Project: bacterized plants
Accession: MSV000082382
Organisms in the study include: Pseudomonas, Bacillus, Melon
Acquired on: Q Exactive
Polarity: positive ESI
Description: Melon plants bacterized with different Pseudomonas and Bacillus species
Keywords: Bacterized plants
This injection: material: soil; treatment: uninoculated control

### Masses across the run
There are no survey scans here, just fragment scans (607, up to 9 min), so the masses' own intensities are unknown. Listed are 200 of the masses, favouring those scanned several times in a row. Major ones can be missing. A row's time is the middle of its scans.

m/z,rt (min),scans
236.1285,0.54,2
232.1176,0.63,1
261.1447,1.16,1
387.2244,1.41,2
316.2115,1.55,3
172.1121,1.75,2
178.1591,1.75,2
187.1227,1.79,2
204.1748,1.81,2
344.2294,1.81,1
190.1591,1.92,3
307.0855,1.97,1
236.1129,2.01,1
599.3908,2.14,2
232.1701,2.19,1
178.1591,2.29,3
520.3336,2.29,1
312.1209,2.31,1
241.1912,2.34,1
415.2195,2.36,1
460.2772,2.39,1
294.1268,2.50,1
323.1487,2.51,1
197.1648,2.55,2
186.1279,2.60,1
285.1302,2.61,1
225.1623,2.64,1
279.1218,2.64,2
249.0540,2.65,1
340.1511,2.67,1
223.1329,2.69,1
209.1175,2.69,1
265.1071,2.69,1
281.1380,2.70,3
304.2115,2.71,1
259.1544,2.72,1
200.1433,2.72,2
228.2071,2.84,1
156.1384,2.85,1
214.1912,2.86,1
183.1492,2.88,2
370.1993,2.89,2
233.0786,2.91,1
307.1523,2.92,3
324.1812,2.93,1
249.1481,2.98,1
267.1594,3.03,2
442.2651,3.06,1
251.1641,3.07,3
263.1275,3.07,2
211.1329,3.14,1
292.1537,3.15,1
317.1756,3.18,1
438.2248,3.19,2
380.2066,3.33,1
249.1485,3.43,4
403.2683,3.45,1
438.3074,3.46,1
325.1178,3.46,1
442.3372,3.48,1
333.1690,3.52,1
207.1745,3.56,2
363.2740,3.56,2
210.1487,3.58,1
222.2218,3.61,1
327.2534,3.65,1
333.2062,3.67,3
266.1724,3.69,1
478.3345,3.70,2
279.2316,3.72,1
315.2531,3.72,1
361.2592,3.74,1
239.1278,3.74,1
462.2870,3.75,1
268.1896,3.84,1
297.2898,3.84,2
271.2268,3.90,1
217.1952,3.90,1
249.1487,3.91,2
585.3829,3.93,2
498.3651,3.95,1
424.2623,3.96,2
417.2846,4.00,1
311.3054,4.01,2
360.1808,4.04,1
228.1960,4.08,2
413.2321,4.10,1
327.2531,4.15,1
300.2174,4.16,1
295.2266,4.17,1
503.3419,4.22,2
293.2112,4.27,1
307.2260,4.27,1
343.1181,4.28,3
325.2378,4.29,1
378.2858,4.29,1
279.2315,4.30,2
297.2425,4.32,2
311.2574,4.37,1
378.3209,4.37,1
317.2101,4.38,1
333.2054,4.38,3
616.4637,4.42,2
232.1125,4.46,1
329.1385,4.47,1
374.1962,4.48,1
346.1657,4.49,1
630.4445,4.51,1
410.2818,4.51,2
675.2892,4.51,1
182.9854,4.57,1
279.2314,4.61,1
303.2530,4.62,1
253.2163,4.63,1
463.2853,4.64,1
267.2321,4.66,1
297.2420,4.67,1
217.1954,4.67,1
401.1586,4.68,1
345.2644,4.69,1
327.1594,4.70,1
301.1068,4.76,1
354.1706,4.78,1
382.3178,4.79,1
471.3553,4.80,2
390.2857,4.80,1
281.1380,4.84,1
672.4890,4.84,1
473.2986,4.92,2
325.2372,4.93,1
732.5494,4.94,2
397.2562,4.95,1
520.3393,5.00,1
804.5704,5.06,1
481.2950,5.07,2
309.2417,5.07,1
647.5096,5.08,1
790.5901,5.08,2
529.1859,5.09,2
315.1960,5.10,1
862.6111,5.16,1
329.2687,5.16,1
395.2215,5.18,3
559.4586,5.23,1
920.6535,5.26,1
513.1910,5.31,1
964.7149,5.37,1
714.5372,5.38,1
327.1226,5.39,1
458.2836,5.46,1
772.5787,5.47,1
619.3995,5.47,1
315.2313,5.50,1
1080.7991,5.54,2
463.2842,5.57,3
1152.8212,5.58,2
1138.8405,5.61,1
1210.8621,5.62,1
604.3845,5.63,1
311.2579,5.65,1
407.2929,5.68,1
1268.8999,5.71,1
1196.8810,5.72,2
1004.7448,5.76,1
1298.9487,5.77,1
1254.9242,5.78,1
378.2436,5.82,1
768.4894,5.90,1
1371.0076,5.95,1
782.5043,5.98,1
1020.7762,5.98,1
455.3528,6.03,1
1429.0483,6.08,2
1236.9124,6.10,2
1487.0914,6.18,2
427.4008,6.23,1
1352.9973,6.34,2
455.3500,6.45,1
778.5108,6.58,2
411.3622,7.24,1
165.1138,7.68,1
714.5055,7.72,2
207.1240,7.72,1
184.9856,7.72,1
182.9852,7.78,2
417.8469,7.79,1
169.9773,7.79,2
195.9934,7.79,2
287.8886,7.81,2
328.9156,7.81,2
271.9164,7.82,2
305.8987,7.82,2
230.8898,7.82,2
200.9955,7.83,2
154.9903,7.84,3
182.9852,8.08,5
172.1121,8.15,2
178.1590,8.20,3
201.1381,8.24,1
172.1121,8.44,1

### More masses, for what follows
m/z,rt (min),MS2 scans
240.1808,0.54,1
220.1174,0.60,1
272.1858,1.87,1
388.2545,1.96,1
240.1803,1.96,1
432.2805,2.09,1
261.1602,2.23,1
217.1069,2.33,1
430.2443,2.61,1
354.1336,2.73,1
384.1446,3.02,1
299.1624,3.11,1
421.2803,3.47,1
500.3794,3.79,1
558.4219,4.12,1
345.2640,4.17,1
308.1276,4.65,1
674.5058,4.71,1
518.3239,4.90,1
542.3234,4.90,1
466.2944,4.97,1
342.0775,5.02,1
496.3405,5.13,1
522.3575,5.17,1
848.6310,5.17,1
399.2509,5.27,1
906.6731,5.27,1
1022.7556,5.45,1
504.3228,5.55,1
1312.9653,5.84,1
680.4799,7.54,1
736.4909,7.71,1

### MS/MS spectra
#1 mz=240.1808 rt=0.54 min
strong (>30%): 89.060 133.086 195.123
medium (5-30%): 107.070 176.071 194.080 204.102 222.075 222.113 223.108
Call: [M+NH4]+ of C10H22O5; best candidate, uncertain: 3,6,9,12-Tetraoxatetradecan-1-ol, CCOCCOCCOCCOCCO. A better scan would help confirm this. Estimated probability 0.66.
Fragment ions:
  89.060 = C4H9O2+
  107.070 = C4H11O3+
  195.123 = C8H19O5+ loss of C2H7N
Possible structures for C10H22O5 [M+NH4]+ (probability):
  3,6,9,12-Tetraoxatetradecan-1-ol, CCOCCOCCOCCOCCO, p=66%
  not listed, p=34%

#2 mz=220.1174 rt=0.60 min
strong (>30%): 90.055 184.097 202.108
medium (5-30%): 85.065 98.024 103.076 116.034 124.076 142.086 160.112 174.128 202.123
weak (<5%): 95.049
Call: [M+H]+ of pantothenic acid (C9H17NO5); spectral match. CC(C)(CO)C(O)C(=O)NCCC(=O)O.
Fragment ions:
  85.065 = C5H9O+
  90.055 = C3H8NO2+
  95.049 = C6H7O+
  98.024 = C4H4NO2+
  103.076 = C5H11O2+
  116.034 = C4H6NO3+
  124.076 = C7H10NO+
  142.086 = C7H12NO2+ loss of C2H6O3
  184.097 = C9H14NO3+ loss of 2 H2O
  202.108 = C9H16NO4+ loss of H2O

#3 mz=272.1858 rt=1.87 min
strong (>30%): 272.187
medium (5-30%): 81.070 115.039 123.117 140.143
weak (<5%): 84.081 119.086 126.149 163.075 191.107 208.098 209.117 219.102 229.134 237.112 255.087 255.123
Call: [M+H]+ of C14H25NO4; a weak lead is COC(=O)CCC(=O)OC1CC(C)(C)NC(C)(C)C1 or something close to it. Estimated probability 0.50.
Fragment ions:
  81.070 = C6H9+
  84.081 = C5H10N+
  115.039 = C5H7O3+
  119.086 = C9H11+
  123.117 = C9H15+
  140.143 = C9H18N+
  191.107 = C12H15O2+
  209.117 = C12H17O3+
  272.187 = C14H26NO4+ precursor
Possible structures for C14H25NO4 [M+H]+ (probability):
  COC(=O)CCC(=O)OC1CC(C)(C)NC(C)(C)C1, p=38%
  CC1(C)CC(OC(=O)CCCC(=O)O)CC(C)(C)N1, p=37%
  not listed, p=25%

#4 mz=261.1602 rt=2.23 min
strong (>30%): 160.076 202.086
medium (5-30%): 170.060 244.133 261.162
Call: [M]+ of C15H21N2O2; best candidate, uncertain: COC(=O)C(Cc1c[nH]c2ccccc12)[N+](C)(C)C. Estimated probability 0.62.
Fragment ions:
  160.076 = C10H10NO+
  202.086 = C12H12NO2+ loss of C3H9N
  244.133 = C15H18NO2+ loss of NH3
  261.162 = C15H21N2O2+ precursor
Possible structures for C15H21N2O2 [M]+ (probability):
  COC(=O)C(Cc1c[nH]c2ccccc12)[N+](C)(C)C, p=62%
  not listed, p=38%

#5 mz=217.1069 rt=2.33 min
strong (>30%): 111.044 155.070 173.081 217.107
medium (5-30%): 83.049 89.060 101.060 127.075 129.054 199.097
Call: [M+H]+ of C10H16O5; best candidate, uncertain: Lactone G (AA-DEG), O=C1CCCCC(=O)OCCOCCO1. Estimated probability 0.62.
Fragment ions:
  83.049 = C5H7O+
  89.060 = C4H9O2+
  101.060 = C5H9O2+
  111.044 = C6H7O2+
  127.075 = C7H11O2+ loss of C3H6O3
  129.054 = C6H9O3+ loss of C4H8O2
  155.070 = C8H11O3+ loss of C2H6O2
  173.081 = C8H13O4+ loss of C2H4O
  199.097 = C10H15O4+ loss of H2O
  217.107 = C10H17O5+ precursor
Possible structures for C10H16O5 [M+H]+ (probability):
  Lactone G (AA-DEG), O=C1CCCCC(=O)OCCOCCO1, p=62%
  not listed, p=38%

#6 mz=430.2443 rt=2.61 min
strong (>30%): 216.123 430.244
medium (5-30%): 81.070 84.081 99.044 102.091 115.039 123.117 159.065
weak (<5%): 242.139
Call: [M+H]+ of C21H35NO8, probably COC(=O)CCC(=O)OCCN1C(C)(C)CC(OC(=O)CCC(=O)OC)CC1(C)C. Estimated probability 0.78. Likely class: Carboxylic acids and derivatives.
Fragment ions:
  81.070 = C6H9+
  84.081 = C5H10N+ tetrahydropyridinium (piperidine type)
  99.044 = C5H7O2+
  102.091 = C5H12NO+
  115.039 = C5H7O3+
  123.117 = C9H15+
  159.065 = C7H11O4+
  216.123 = C10H18NO4+
  242.139 = C12H20NO4+
  430.244 = C21H36NO8+ precursor
Possible structures for C21H35NO8 [M+H]+ (probability):
  COC(=O)CCC(=O)OCCN1C(C)(C)CC(OC(=O)CCC(=O)OC)CC1(C)C, p=78%
  not listed, p=22%

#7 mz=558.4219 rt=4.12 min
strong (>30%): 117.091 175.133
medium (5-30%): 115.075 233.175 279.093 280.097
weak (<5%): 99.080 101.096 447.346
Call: Likely PPG (9), CC(O)COC(C)COC(C)COC(C)COC(C)COC(C)COC(C)COC(C)COC(C)CO or a close isomer (C27H56O10, [M+NH4]+). Estimated probability 0.70.
Fragment ions:
  99.080 = C6H11O+
  101.096 = C6H13O+
  115.075 = C6H11O2+
  117.091 = C6H13O2+
  175.133 = C9H19O3+
  233.175 = C12H25O4+
Possible structures for C27H56O10 [M+NH4]+ (probability):
  PPG (9), CC(O)COC(C)COC(C)COC(C)COC(C)COC(C)COC(C)COC(C)COC(C)CO, p=40%
  not listed, p=60%

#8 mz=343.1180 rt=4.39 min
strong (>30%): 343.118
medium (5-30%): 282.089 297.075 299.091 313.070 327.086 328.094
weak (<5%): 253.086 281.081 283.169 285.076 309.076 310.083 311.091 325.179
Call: [M+H]+ of C19H18O6: Scutellarein tetramethyl ether, COc1ccc(-c2cc(=O)c3c(OC)c(OC)c(OC)cc3o2)cc1, or an isomer much like it. Estimated probability 0.98.
Fragment ions:
  253.086 = C16H13O3+ loss of C3H6O3
  281.081 = C17H13O4+ loss of C2H6O2
  282.089 = C17H14O4+•
  285.076 = C16H13O5+ loss of C3H6O
  297.075 = C17H13O5+ loss of C2H6O
  299.091 = C17H15O5+ loss of C2H4O
  309.076 = C18H13O5+
  310.083 = C18H14O5+•
  311.091 = C18H15O5+ loss of CH4O
  313.070 = C17H13O6+ loss of C2H6
  327.086 = C18H15O6+ loss of CH4
  328.094 = C18H16O6+•
  343.118 = C19H19O6+ precursor
Possible structures for C19H18O6 [M+H]+ (probability):
  Scutellarein tetramethyl ether, COc1ccc(-c2cc(=O)c3c(OC)c(OC)c(OC)cc3o2)cc1, p=39%
  2-(4-hydroxy-3-methylphenyl)-5,6,7-trimethoxychromen-4-one, COc1cc2oc(-c3ccc(O)c(C)c3)cc(=O)c2c(OC)c1OC, p=3%
  not listed, p=58%

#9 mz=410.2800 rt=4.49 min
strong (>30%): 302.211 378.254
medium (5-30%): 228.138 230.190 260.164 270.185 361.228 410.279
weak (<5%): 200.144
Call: Tentative: Marineosin a (C25H35N3O2, [M+H]+), COC1CC(c2ccc[nH]2)=NC12OC(C)CC1CCCCCCCc3ccc([nH]3)C12, or a close isomer.
Fragment ions:
  200.144 = C14H18N+
  228.138 = C15H18NO+
  230.190 = C16H24N+
  260.164 = C16H22NO2+
  270.185 = C18H24NO+
  302.211 = C19H28NO2+
  361.228 = C24H29N2O+
  378.254 = C24H32N3O+ loss of CH4O
  410.279 = C25H36N3O2+ precursor

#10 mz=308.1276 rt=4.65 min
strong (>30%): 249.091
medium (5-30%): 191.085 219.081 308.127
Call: Putatively N-acetylanonaine (C19H17NO3, [M+H]+): O=C(C)N1CCc2cc3c(c4c2C1Cc1ccccc1-4)OCO3.
Fragment ions:
  191.085 = C15H11+
  219.081 = C16H11O+ loss of C3H7NO2
  249.091 = C17H13O2+ loss of C2H5NO
  308.127 = C19H18NO3+ precursor

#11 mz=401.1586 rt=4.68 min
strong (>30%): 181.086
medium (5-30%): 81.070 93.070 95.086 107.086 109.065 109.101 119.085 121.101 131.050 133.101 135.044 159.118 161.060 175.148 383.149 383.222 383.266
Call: [M+H]+ of C22H24O7, probably Yatein, COc1cc(CC2C(=O)OCC2Cc2ccc3c(c2)OCO3)cc(OC)c1OC. Estimated probability 0.76.
Fragment ions:
  81.070 = C6H9+
  93.070 = C7H9+
  95.086 = C7H11+
  107.086 = C8H11+
  109.065 = C7H9O+
  109.101 = C8H13+
  119.085 = C9H11+
  121.101 = C9H13+
  131.050 = C9H7O+
  133.101 = C10H13+
  135.044 = C8H7O2+ methylenedioxybenzyl or methoxybenzoyl
  159.118 = C12H15+
  161.060 = C10H9O2+
  175.148 = C13H19+
  181.086 = C10H13O3+
  383.149 = C22H23O6+ loss of H2O
Possible structures for C22H24O7 [M+H]+ (probability):
  Yatein, COc1cc(CC2C(=O)OCC2Cc2ccc3c(c2)OCO3)cc(OC)c1OC, p=76%
  not listed, p=24%

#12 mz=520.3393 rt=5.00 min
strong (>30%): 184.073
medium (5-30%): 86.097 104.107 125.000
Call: LPC 18:2, C26H50NO7P, [M+H]+; lysophosphatidylcholine by its class-specific fragments.
Fragment ions:
  86.097 = C5H12N+
  104.107 = C5H14NO+
  125.000 = C2H6O4P+
  184.073 = C5H15NO4P+

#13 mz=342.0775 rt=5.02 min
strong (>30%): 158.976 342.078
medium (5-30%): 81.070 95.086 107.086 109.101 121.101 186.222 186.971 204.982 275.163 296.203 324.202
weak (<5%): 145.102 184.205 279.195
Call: [M+H]+ of C15H17Cl2N3O2, probably Propiconazole, CCCC1COC(Cn2cncn2)(c2ccc(Cl)cc2Cl)O1. Estimated probability 0.87.
Fragment ions:
  81.070 = C6H9+
  95.086 = C7H11+
  107.086 = C8H11+
  109.101 = C8H13+
  121.101 = C9H13+
  145.102 = C11H13+
  158.976 = C7H5Cl2+
  186.971 = C8H5Cl2O+
  204.982 = C8H7Cl2O2+
  342.078 = C15H18Cl2N3O2+ precursor
Possible structures for C15H17Cl2N3O2 [M+H]+ (probability):
  Propiconazole, CCCC1COC(Cn2cncn2)(c2ccc(Cl)cc2Cl)O1, p=87%
  not listed, p=13%

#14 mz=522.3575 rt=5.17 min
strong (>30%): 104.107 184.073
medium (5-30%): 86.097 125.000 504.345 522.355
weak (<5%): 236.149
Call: [M+H]+ of LPC 18:1, C26H52NO7P (rule-based lipid annotation).
Fragment ions:
  86.097 = C5H12N+
  104.107 = C5H14NO+
  125.000 = C2H6O4P+
  184.073 = C5H15NO4P+
  504.345 = C26H51NO6P+ loss of H2O
  522.355 = C26H53NO7P+ precursor

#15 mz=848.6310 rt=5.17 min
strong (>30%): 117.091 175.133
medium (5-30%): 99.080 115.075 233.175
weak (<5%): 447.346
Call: [M+NH4]+ of C42H86O15, probably CC(O)COC(C)COC(C)COC(C)COC(C)COC(C)COC(C)COC(C)COC(C)COC(C)COC(C)COC(C)COC(C)COC(C)CO. Estimated probability 0.78.
Fragment ions:
  99.080 = C6H11O+
  115.075 = C6H11O2+
  117.091 = C6H13O2+
  175.133 = C9H19O3+
  233.175 = C12H25O4+
  447.346 = C28H47O4+
Possible structures for C42H86O15 [M+NH4]+ (probability):
  CC(O)COC(C)COC(C)COC(C)COC(C)COC(C)COC(C)COC(C)COC(C)COC(C)COC(C)COC(C)COC(C)COC(C)CO, p=78%
  not listed, p=22%

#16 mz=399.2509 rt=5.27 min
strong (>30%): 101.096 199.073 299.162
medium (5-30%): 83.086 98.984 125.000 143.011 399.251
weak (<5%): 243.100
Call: Putatively Tri(butoxyethyl)phosphate (C18H39O7P, [M+H]+): CCCCOCCOP(=O)(OCCOCCCC)OCCOCCCC.
Fragment ions:
  83.086 = C6H11+
  98.984 = H4O4P+
  101.096 = C6H13O+
  125.000 = C2H6O4P+
  143.011 = C2H8O5P+
  199.073 = C6H16O5P+
  243.100 = C8H20O6P+
  299.162 = C12H28O6P+
  399.251 = C18H40O7P+ precursor

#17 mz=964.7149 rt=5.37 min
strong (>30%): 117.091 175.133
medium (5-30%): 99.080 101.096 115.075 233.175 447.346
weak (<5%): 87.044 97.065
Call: [M+NH4]+ of C48H98O17, probably CC(O)COC(C)COC(C)COC(C)COC(C)COC(C)COC(C)COC(C)COC(C)COC(C)COC(C)COC(C)COC(C)COC(C)COC(C)COC(C)CO. Estimated probability 0.75.
Fragment ions:
  87.044 = C4H7O2+
  97.065 = C6H9O+
  99.080 = C6H11O+
  101.096 = C6H13O+
  115.075 = C6H11O2+
  117.091 = C6H13O2+
  175.133 = C9H19O3+
  233.175 = C12H25O4+
  447.346 = C28H47O4+
Possible structures for C48H98O17 [M+NH4]+ (probability):
  CC(O)COC(C)COC(C)COC(C)COC(C)COC(C)COC(C)COC(C)COC(C)COC(C)COC(C)COC(C)COC(C)COC(C)COC(C)COC(C)CO, p=75%
  not listed, p=25%

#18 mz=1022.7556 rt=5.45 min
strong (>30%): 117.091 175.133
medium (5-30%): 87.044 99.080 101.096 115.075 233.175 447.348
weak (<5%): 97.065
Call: [M+NH4]+ of C51H104O18; best candidate, uncertain: CC(O)COC(C)COC(C)COC(C)COC(C)COC(C)COC(C)COC(C)COC(C)COC(C)COC(C)COC(C)COC(C)COC(C)COC(C)COC(C)COC(C)CO. Estimated probability 0.61.
Fragment ions:
  87.044 = C4H7O2+
  97.065 = C6H9O+
  99.080 = C6H11O+
  101.096 = C6H13O+
  115.075 = C6H11O2+
  117.091 = C6H13O2+
  175.133 = C9H19O3+
  233.175 = C12H25O4+
  447.348 = C28H47O4+
Possible structures for C51H104O18 [M+NH4]+ (probability):
  CC(O)COC(C)COC(C)COC(C)COC(C)COC(C)COC(C)COC(C)COC(C)COC(C)COC(C)COC(C)COC(C)COC(C)COC(C)COC(C)COC(C)CO, p=61%
  not listed, p=39%

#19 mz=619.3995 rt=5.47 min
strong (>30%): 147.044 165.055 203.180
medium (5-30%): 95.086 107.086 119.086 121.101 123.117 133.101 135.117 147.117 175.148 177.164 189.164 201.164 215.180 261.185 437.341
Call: [M+H]+ of C39H54O6; a weak lead is 3-O-cis-Coumaroylmaslinic acid, CC1(C)CCC2(C(=O)O)CCC3(C)C(=CCC4C5(C)CC(O)C(OC(=O)C=Cc6ccc(O)cc6)C(C)(C)C5CCC43C)C2C1 or something close to it. Estimated probability 0.52.
Fragment ions:
  95.086 = C7H11+
  107.086 = C8H11+
  119.086 = C9H11+
  121.101 = C9H13+
  123.117 = C9H15+
  133.101 = C10H13+
  135.117 = C10H15+
  147.044 = C9H7O2+
  147.117 = C11H15+
  165.055 = C9H9O3+
  175.148 = C13H19+
  177.164 = C13H21+
  189.164 = C14H21+
  201.164 = C15H21+
  203.180 = C15H23+
  215.180 = C16H23+
  261.185 = C17H25O2+
  437.341 = C30H45O2+
Possible structures for C39H54O6 [M+H]+ (probability):
  3-O-cis-Coumaroylmaslinic acid, CC1(C)CCC2(C(=O)O)CCC3(C)C(=CCC4C5(C)CC(O)C(OC(=O)C=Cc6ccc(O)cc6)C(C)(C)C5CCC43C)C2C1, p=17%
  CC1CCC2(C(=O)O)CCC3(C)C(=CCC4C5(C)CC(O)C(OC(=O)C=Cc6ccc(O)cc6)C(C)(C)C5CCC43C)C2C1C, p=9%
  not listed, p=74%

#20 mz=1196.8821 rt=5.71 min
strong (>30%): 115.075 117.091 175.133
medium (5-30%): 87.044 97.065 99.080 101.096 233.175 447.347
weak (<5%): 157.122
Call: [M+NH4]+ of C60H122O21; best candidate, uncertain: CC(O)COC(C)COC(C)COC(C)COC(C)COC(C)COC(C)COC(C)COC(C)COC(C)COC(C)COC(C)COC(C)COC(C)COC(C)COC(C)COC(C)COC(C)COC(C)COC(C)CO. Estimated probability 0.66.
Fragment ions:
  87.044 = C4H7O2+
  97.065 = C6H9O+
  99.080 = C6H11O+
  101.096 = C6H13O+
  115.075 = C6H11O2+
  117.091 = C6H13O2+
  157.122 = C9H17O2+
  175.133 = C9H19O3+
  233.175 = C12H25O4+
  447.347 = C28H47O4+
Possible structures for C60H122O21 [M+NH4]+ (probability):
  CC(O)COC(C)COC(C)COC(C)COC(C)COC(C)COC(C)COC(C)COC(C)COC(C)COC(C)COC(C)COC(C)COC(C)COC(C)COC(C)COC(C)COC(C)COC(C)COC(C)CO, p=66%
  not listed, p=34%

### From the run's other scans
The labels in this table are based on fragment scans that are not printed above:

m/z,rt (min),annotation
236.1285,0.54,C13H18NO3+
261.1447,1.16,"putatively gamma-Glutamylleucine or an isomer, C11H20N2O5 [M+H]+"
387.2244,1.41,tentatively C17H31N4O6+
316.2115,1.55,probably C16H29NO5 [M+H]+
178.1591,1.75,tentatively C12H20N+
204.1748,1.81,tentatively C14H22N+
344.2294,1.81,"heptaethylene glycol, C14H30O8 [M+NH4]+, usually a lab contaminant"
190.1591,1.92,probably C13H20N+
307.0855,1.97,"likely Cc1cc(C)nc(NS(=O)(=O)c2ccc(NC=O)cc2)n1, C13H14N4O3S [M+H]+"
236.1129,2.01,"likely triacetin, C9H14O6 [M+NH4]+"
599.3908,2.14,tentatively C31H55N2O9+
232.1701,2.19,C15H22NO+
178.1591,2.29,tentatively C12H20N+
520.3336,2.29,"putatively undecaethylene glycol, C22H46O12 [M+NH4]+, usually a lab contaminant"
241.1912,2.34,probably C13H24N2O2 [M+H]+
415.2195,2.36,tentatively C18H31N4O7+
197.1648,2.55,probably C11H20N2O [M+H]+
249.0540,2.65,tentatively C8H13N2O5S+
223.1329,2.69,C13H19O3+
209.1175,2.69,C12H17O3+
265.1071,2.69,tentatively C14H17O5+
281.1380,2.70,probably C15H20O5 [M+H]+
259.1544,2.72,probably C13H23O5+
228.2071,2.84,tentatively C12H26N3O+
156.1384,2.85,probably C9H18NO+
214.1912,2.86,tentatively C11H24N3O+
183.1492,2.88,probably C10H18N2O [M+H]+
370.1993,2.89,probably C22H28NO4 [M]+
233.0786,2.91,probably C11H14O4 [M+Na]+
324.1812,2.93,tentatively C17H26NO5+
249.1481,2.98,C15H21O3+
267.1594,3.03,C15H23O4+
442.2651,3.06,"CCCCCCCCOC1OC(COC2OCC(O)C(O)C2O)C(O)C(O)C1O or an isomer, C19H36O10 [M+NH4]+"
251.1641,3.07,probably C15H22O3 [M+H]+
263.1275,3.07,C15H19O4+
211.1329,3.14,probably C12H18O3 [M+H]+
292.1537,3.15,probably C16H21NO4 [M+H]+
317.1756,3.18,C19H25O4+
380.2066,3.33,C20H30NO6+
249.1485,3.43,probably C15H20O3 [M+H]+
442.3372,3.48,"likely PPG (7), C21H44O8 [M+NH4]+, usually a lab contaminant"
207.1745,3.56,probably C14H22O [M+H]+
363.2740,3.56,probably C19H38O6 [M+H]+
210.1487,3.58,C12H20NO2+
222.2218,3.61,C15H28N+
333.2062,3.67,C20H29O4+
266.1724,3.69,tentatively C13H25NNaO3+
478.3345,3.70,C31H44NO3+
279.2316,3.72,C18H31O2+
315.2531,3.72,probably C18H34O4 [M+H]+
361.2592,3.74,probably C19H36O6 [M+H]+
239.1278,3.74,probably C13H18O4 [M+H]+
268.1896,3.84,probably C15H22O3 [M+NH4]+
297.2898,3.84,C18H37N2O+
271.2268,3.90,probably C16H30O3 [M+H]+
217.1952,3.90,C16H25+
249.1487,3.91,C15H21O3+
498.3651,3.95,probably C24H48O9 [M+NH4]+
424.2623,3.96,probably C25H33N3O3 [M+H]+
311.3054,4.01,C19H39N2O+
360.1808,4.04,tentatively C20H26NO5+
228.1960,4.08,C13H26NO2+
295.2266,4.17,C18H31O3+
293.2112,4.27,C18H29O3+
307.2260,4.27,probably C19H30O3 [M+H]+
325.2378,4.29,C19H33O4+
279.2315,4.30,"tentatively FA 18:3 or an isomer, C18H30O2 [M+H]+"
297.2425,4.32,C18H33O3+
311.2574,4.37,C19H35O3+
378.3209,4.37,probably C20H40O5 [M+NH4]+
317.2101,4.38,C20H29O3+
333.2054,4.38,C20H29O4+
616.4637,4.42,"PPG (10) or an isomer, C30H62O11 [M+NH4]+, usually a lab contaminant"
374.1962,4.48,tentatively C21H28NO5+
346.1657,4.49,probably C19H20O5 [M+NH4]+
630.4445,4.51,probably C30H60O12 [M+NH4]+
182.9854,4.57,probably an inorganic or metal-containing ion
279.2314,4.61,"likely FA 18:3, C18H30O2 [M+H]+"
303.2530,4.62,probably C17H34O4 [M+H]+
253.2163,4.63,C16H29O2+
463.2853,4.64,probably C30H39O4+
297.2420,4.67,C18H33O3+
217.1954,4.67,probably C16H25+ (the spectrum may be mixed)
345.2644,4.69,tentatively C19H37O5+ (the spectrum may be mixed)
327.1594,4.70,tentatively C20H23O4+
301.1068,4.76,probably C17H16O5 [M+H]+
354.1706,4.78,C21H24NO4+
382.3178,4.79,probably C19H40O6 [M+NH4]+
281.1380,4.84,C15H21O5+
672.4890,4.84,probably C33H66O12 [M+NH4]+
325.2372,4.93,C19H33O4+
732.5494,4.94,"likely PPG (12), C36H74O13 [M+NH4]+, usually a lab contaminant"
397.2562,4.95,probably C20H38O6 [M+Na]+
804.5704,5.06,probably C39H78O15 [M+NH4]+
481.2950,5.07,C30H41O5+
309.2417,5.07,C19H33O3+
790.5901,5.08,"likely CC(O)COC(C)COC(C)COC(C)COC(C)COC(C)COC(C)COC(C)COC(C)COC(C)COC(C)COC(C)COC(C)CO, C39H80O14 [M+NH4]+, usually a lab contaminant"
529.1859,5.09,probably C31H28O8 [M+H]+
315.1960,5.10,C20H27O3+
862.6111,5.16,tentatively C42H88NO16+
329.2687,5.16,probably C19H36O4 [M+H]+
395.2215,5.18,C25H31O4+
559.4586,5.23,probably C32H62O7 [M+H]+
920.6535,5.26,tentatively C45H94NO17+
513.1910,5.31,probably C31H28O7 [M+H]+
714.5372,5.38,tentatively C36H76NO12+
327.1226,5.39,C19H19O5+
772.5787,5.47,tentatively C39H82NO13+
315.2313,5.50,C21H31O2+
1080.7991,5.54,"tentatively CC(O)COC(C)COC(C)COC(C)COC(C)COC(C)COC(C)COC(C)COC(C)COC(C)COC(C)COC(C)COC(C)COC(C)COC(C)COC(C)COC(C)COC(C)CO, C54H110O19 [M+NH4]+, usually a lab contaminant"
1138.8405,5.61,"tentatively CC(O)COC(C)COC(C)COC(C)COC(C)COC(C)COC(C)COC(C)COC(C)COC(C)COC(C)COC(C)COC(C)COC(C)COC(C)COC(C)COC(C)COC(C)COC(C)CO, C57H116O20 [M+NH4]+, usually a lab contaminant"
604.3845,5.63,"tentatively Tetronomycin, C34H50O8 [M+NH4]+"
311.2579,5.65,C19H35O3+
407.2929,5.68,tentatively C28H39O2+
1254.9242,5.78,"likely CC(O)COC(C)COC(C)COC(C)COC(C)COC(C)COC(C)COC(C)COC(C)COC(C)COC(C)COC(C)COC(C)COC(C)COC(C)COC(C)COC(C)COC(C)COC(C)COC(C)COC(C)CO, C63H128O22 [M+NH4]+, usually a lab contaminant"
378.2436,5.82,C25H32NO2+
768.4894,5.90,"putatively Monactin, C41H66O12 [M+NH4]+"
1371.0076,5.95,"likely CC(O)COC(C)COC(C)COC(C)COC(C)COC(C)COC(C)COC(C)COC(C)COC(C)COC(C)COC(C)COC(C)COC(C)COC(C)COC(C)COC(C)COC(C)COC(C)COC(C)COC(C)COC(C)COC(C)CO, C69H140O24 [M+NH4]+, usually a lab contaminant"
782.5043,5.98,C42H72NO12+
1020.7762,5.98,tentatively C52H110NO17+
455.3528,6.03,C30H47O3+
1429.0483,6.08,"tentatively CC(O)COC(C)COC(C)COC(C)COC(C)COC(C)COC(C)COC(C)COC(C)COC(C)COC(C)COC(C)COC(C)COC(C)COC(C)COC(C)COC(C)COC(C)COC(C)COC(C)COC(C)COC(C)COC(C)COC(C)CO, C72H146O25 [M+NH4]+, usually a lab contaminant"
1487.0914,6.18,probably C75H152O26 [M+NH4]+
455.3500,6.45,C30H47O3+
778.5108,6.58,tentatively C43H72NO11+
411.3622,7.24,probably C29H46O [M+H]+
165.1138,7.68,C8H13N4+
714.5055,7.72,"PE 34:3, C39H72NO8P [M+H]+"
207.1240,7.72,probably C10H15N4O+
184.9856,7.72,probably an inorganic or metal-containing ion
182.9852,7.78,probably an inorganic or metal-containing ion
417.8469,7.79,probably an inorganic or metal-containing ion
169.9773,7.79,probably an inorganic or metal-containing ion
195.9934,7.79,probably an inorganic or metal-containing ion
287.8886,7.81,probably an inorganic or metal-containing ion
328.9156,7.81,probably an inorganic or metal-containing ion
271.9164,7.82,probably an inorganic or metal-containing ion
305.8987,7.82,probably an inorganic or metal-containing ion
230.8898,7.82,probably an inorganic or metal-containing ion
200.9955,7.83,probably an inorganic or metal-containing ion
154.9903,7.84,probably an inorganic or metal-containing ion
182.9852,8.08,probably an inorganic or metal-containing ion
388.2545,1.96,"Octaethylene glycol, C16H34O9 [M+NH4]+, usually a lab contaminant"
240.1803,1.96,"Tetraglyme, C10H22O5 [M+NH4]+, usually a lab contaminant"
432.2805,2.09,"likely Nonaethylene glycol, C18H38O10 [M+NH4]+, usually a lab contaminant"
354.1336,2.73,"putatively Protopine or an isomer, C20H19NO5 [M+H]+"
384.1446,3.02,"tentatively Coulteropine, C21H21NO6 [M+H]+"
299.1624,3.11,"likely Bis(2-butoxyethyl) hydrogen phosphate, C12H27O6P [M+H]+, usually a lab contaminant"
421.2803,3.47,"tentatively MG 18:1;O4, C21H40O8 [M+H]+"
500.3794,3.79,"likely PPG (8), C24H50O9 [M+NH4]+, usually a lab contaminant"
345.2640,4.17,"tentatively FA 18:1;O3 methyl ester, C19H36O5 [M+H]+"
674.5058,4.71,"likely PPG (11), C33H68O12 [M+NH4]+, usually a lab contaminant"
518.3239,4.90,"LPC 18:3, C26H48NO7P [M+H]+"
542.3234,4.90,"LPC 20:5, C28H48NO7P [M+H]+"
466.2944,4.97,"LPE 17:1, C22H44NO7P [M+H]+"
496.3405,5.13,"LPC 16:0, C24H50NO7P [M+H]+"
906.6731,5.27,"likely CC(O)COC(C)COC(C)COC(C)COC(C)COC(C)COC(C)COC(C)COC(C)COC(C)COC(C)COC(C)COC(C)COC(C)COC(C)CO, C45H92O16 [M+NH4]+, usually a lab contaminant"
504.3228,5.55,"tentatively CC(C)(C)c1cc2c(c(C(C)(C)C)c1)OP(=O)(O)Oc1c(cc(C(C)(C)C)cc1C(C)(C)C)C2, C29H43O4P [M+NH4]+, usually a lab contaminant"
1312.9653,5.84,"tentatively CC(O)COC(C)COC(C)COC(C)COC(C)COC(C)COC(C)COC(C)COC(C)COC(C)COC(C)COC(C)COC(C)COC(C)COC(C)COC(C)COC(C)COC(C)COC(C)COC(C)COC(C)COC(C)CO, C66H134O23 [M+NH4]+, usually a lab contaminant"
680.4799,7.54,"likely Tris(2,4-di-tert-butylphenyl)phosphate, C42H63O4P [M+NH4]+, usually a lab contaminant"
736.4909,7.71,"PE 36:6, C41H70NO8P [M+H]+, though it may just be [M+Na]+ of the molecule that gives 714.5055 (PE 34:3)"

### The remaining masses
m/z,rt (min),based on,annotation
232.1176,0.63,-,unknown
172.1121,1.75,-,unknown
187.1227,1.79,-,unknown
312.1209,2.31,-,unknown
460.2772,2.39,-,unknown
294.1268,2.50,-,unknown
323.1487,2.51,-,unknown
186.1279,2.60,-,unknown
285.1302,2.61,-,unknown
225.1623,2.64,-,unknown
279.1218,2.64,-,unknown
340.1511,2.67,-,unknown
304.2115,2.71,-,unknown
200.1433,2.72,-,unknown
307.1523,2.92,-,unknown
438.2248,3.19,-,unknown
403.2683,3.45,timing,probably [M+H-H2O]+ of the molecule that gives 421.2803 (tentatively MG 18:1;O4)
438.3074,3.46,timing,probably [M+NH4]+ of the molecule that gives 421.2803 (tentatively MG 18:1;O4)
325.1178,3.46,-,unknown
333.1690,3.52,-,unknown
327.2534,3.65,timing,probably [M+H-2H2O]+ of the molecule that gives 363.2740 (C19H38O6)
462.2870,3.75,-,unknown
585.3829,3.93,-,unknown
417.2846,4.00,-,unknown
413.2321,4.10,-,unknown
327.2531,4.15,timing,probably [M+H-H2O]+ of the molecule that gives 345.2640 (tentatively FA 18:1;O3 methyl ester)
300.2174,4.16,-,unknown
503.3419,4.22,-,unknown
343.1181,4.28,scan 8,"Scutellarein tetramethyl ether or an isomer, C19H18O6 [M+H]+"
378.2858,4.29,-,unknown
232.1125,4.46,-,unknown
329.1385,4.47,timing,probably [M+H]+ of the molecule that gives 346.1657 (C19H20O5)
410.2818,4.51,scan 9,"tentatively Marineosin a or an isomer, C25H35N3O2 [M+H]+"
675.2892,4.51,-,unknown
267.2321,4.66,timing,probably [M+H-2H2O]+ of the molecule that gives 303.2530 (C17H34O4)
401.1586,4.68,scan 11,"likely Yatein, C22H24O7 [M+H]+"
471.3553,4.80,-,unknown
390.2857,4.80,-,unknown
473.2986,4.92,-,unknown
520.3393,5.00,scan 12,"LPC 18:2, C26H50NO7P [M+H]+"
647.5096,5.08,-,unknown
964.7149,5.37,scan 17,"likely CC(O)COC(C)COC(C)COC(C)COC(C)COC(C)COC(C)COC(C)COC(C)COC(C)COC(C)COC(C)COC(C)COC(C)COC(C)COC(C)CO, C48H98O17 [M+NH4]+, usually a lab contaminant"
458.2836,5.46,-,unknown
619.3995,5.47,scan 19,"tentatively 3-O-cis-Coumaroylmaslinic acid or an isomer, C39H54O6 [M+H]+"
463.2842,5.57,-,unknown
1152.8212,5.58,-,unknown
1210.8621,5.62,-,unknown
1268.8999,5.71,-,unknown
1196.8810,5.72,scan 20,"tentatively CC(O)COC(C)COC(C)COC(C)COC(C)COC(C)COC(C)COC(C)COC(C)COC(C)COC(C)COC(C)COC(C)COC(C)COC(C)COC(C)COC(C)COC(C)COC(C)COC(C)CO, C60H122O21 [M+NH4]+, usually a lab contaminant"
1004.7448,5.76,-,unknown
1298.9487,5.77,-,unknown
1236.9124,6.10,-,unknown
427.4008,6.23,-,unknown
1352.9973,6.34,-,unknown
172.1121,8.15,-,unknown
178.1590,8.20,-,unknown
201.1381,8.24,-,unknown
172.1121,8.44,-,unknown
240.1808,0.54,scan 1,"tentatively 3,6,9,12-Tetraoxatetradecan-1-ol, C10H22O5 [M+NH4]+, usually a lab contaminant"
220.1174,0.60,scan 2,"putatively pantothenic acid, C9H17NO5 [M+H]+"
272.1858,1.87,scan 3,"tentatively COC(=O)CCC(=O)OC1CC(C)(C)NC(C)(C)C1 or an isomer, C14H25NO4 [M+H]+, usually a lab contaminant"
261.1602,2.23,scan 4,"tentatively COC(=O)C(Cc1c[nH]c2ccccc12)[N+](C)(C)C, C15H21N2O2 [M]+"
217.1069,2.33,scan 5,"tentatively Lactone G (AA-DEG), C10H16O5 [M+H]+, usually a lab contaminant"
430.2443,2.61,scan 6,"likely COC(=O)CCC(=O)OCCN1C(C)(C)CC(OC(=O)CCC(=O)OC)CC1(C)C, C21H35NO8 [M+H]+, usually a lab contaminant"
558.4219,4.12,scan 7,"likely PPG (9) or an isomer, C27H56O10 [M+NH4]+, usually a lab contaminant"
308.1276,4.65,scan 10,"putatively N-acetylanonaine, C19H17NO3 [M+H]+"
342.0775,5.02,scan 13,"likely Propiconazole, C15H17Cl2N3O2 [M+H]+"
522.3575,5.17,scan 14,"LPC 18:1, C26H52NO7P [M+H]+"
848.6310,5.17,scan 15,"likely CC(O)COC(C)COC(C)COC(C)COC(C)COC(C)COC(C)COC(C)COC(C)COC(C)COC(C)COC(C)COC(C)COC(C)CO, C42H86O15 [M+NH4]+, usually a lab contaminant"
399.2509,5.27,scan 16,"putatively Tri(butoxyethyl)phosphate, C18H39O7P [M+H]+, usually a lab contaminant"
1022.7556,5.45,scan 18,"tentatively CC(O)COC(C)COC(C)COC(C)COC(C)COC(C)COC(C)COC(C)COC(C)COC(C)COC(C)COC(C)COC(C)COC(C)COC(C)COC(C)COC(C)CO, C51H104O18 [M+NH4]+, usually a lab contaminant"

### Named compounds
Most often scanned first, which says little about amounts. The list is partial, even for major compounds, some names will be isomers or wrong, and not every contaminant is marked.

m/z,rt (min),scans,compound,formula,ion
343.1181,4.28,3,Scutellarein tetramethyl ether or an isomer,C19H18O6,[M+H]+
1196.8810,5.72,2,"tentatively CC(O)COC(C)COC(C)COC(C)COC(C)COC(C)COC(C)COC(C)COC(C)COC(C)COC(C)COC(C)COC(C)COC(C)COC(C)COC(C)COC(C)COC(C)COC(C)COC(C)CO, usually a lab contaminant",C60H122O21,[M+NH4]+
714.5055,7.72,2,PE 34:3,C39H72NO8P,[M+H]+
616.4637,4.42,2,"PPG (10) or an isomer, usually a lab contaminant",C30H62O11,[M+NH4]+
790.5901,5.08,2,"likely CC(O)COC(C)COC(C)COC(C)COC(C)COC(C)COC(C)COC(C)COC(C)COC(C)COC(C)COC(C)COC(C)CO, usually a lab contaminant",C39H80O14,[M+NH4]+
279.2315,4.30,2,tentatively FA 18:3 or an isomer,C18H30O2,[M+H]+
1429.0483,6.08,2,"tentatively CC(O)COC(C)COC(C)COC(C)COC(C)COC(C)COC(C)COC(C)COC(C)COC(C)COC(C)COC(C)COC(C)COC(C)COC(C)COC(C)COC(C)COC(C)COC(C)COC(C)COC(C)COC(C)COC(C)COC(C)CO, usually a lab contaminant",C72H146O25,[M+NH4]+
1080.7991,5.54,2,"tentatively CC(O)COC(C)COC(C)COC(C)COC(C)COC(C)COC(C)COC(C)COC(C)COC(C)COC(C)COC(C)COC(C)COC(C)COC(C)COC(C)COC(C)COC(C)CO, usually a lab contaminant",C54H110O19,[M+NH4]+
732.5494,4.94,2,"likely PPG (12), usually a lab contaminant",C36H74O13,[M+NH4]+
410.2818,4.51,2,tentatively Marineosin a or an isomer,C25H35N3O2,[M+H]+
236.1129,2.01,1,likely triacetin,C9H14O6,[M+NH4]+
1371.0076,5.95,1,"likely CC(O)COC(C)COC(C)COC(C)COC(C)COC(C)COC(C)COC(C)COC(C)COC(C)COC(C)COC(C)COC(C)COC(C)COC(C)COC(C)COC(C)COC(C)COC(C)COC(C)COC(C)COC(C)COC(C)CO, usually a lab contaminant",C69H140O24,[M+NH4]+
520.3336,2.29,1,"putatively undecaethylene glycol, usually a lab contaminant",C22H46O12,[M+NH4]+
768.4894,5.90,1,putatively Monactin,C41H66O12,[M+NH4]+
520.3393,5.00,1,LPC 18:2,C26H50NO7P,[M+H]+
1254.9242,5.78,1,"likely CC(O)COC(C)COC(C)COC(C)COC(C)COC(C)COC(C)COC(C)COC(C)COC(C)COC(C)COC(C)COC(C)COC(C)COC(C)COC(C)COC(C)COC(C)COC(C)COC(C)COC(C)CO, usually a lab contaminant",C63H128O22,[M+NH4]+
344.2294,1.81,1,"heptaethylene glycol, usually a lab contaminant",C14H30O8,[M+NH4]+
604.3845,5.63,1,tentatively Tetronomycin,C34H50O8,[M+NH4]+
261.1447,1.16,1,putatively gamma-Glutamylleucine or an isomer,C11H20N2O5,[M+H]+
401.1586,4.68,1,likely Yatein,C22H24O7,[M+H]+
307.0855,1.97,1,likely Cc1cc(C)nc(NS(=O)(=O)c2ccc(NC=O)cc2)n1,C13H14N4O3S,[M+H]+
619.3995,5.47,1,tentatively 3-O-cis-Coumaroylmaslinic acid or an isomer,C39H54O6,[M+H]+
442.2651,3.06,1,CCCCCCCCOC1OC(COC2OCC(O)C(O)C2O)C(O)C(O)C1O or an isomer,C19H36O10,[M+NH4]+
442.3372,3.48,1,"likely PPG (7), usually a lab contaminant",C21H44O8,[M+NH4]+
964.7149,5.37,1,"likely CC(O)COC(C)COC(C)COC(C)COC(C)COC(C)COC(C)COC(C)COC(C)COC(C)COC(C)COC(C)COC(C)COC(C)COC(C)COC(C)CO, usually a lab contaminant",C48H98O17,[M+NH4]+
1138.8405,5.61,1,"tentatively CC(O)COC(C)COC(C)COC(C)COC(C)COC(C)COC(C)COC(C)COC(C)COC(C)COC(C)COC(C)COC(C)COC(C)COC(C)COC(C)COC(C)COC(C)COC(C)CO, usually a lab contaminant",C57H116O20,[M+NH4]+
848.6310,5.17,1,"likely CC(O)COC(C)COC(C)COC(C)COC(C)COC(C)COC(C)COC(C)COC(C)COC(C)COC(C)COC(C)COC(C)COC(C)CO, usually a lab contaminant",C42H86O15,[M+NH4]+
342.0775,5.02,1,likely Propiconazole,C15H17Cl2N3O2,[M+H]+
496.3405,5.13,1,LPC 16:0,C24H50NO7P,[M+H]+
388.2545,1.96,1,"Octaethylene glycol, usually a lab contaminant",C16H34O9,[M+NH4]+
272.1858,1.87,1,"tentatively COC(=O)CCC(=O)OC1CC(C)(C)NC(C)(C)C1 or an isomer, usually a lab contaminant",C14H25NO4,[M+H]+
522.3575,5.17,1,LPC 18:1,C26H52NO7P,[M+H]+
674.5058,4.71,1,"likely PPG (11), usually a lab contaminant",C33H68O12,[M+NH4]+
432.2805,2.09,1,"likely Nonaethylene glycol, usually a lab contaminant",C18H38O10,[M+NH4]+
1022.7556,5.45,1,"tentatively CC(O)COC(C)COC(C)COC(C)COC(C)COC(C)COC(C)COC(C)COC(C)COC(C)COC(C)COC(C)COC(C)COC(C)COC(C)COC(C)COC(C)CO, usually a lab contaminant",C51H104O18,[M+NH4]+
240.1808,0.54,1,"tentatively 3,6,9,12-Tetraoxatetradecan-1-ol, usually a lab contaminant",C10H22O5,[M+NH4]+
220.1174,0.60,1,putatively pantothenic acid,C9H17NO5,[M+H]+
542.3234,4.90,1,LPC 20:5,C28H48NO7P,[M+H]+
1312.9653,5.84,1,"tentatively CC(O)COC(C)COC(C)COC(C)COC(C)COC(C)COC(C)COC(C)COC(C)COC(C)COC(C)COC(C)COC(C)COC(C)COC(C)COC(C)COC(C)COC(C)COC(C)COC(C)COC(C)COC(C)CO, usually a lab contaminant",C66H134O23,[M+NH4]+
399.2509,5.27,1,"putatively Tri(butoxyethyl)phosphate, usually a lab contaminant",C18H39O7P,[M+H]+
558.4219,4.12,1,"likely PPG (9) or an isomer, usually a lab contaminant",C27H56O10,[M+NH4]+
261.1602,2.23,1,tentatively COC(=O)C(Cc1c[nH]c2ccccc12)[N+](C)(C)C,C15H21N2O2,[M]+
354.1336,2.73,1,putatively Protopine or an isomer,C20H19NO5,[M+H]+
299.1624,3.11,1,"likely Bis(2-butoxyethyl) hydrogen phosphate, usually a lab contaminant",C12H27O6P,[M+H]+
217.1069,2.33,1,"tentatively Lactone G (AA-DEG), usually a lab contaminant",C10H16O5,[M+H]+
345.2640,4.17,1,tentatively FA 18:1;O3 methyl ester,C19H36O5,[M+H]+
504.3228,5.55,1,"tentatively CC(C)(C)c1cc2c(c(C(C)(C)C)c1)OP(=O)(O)Oc1c(cc(C(C)(C)C)cc1C(C)(C)C)C2, usually a lab contaminant",C29H43O4P,[M+NH4]+
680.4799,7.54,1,"likely Tris(2,4-di-tert-butylphenyl)phosphate, usually a lab contaminant",C42H63O4P,[M+NH4]+
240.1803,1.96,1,"Tetraglyme, usually a lab contaminant",C10H22O5,[M+NH4]+
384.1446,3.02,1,tentatively Coulteropine,C21H21NO6,[M+H]+
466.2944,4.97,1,LPE 17:1,C22H44NO7P,[M+H]+
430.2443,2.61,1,"likely COC(=O)CCC(=O)OCCN1C(C)(C)CC(OC(=O)CCC(=O)OC)CC1(C)C, usually a lab contaminant",C21H35NO8,[M+H]+
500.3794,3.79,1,"likely PPG (8), usually a lab contaminant",C24H50O9,[M+NH4]+
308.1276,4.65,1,putatively N-acetylanonaine,C19H17NO3,[M+H]+
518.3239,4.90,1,LPC 18:3,C26H48NO7P,[M+H]+
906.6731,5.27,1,"likely CC(O)COC(C)COC(C)COC(C)COC(C)COC(C)COC(C)COC(C)COC(C)COC(C)COC(C)COC(C)COC(C)COC(C)COC(C)CO, usually a lab contaminant",C45H92O16,[M+NH4]+
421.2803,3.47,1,tentatively MG 18:1;O4,C21H40O8,[M+H]+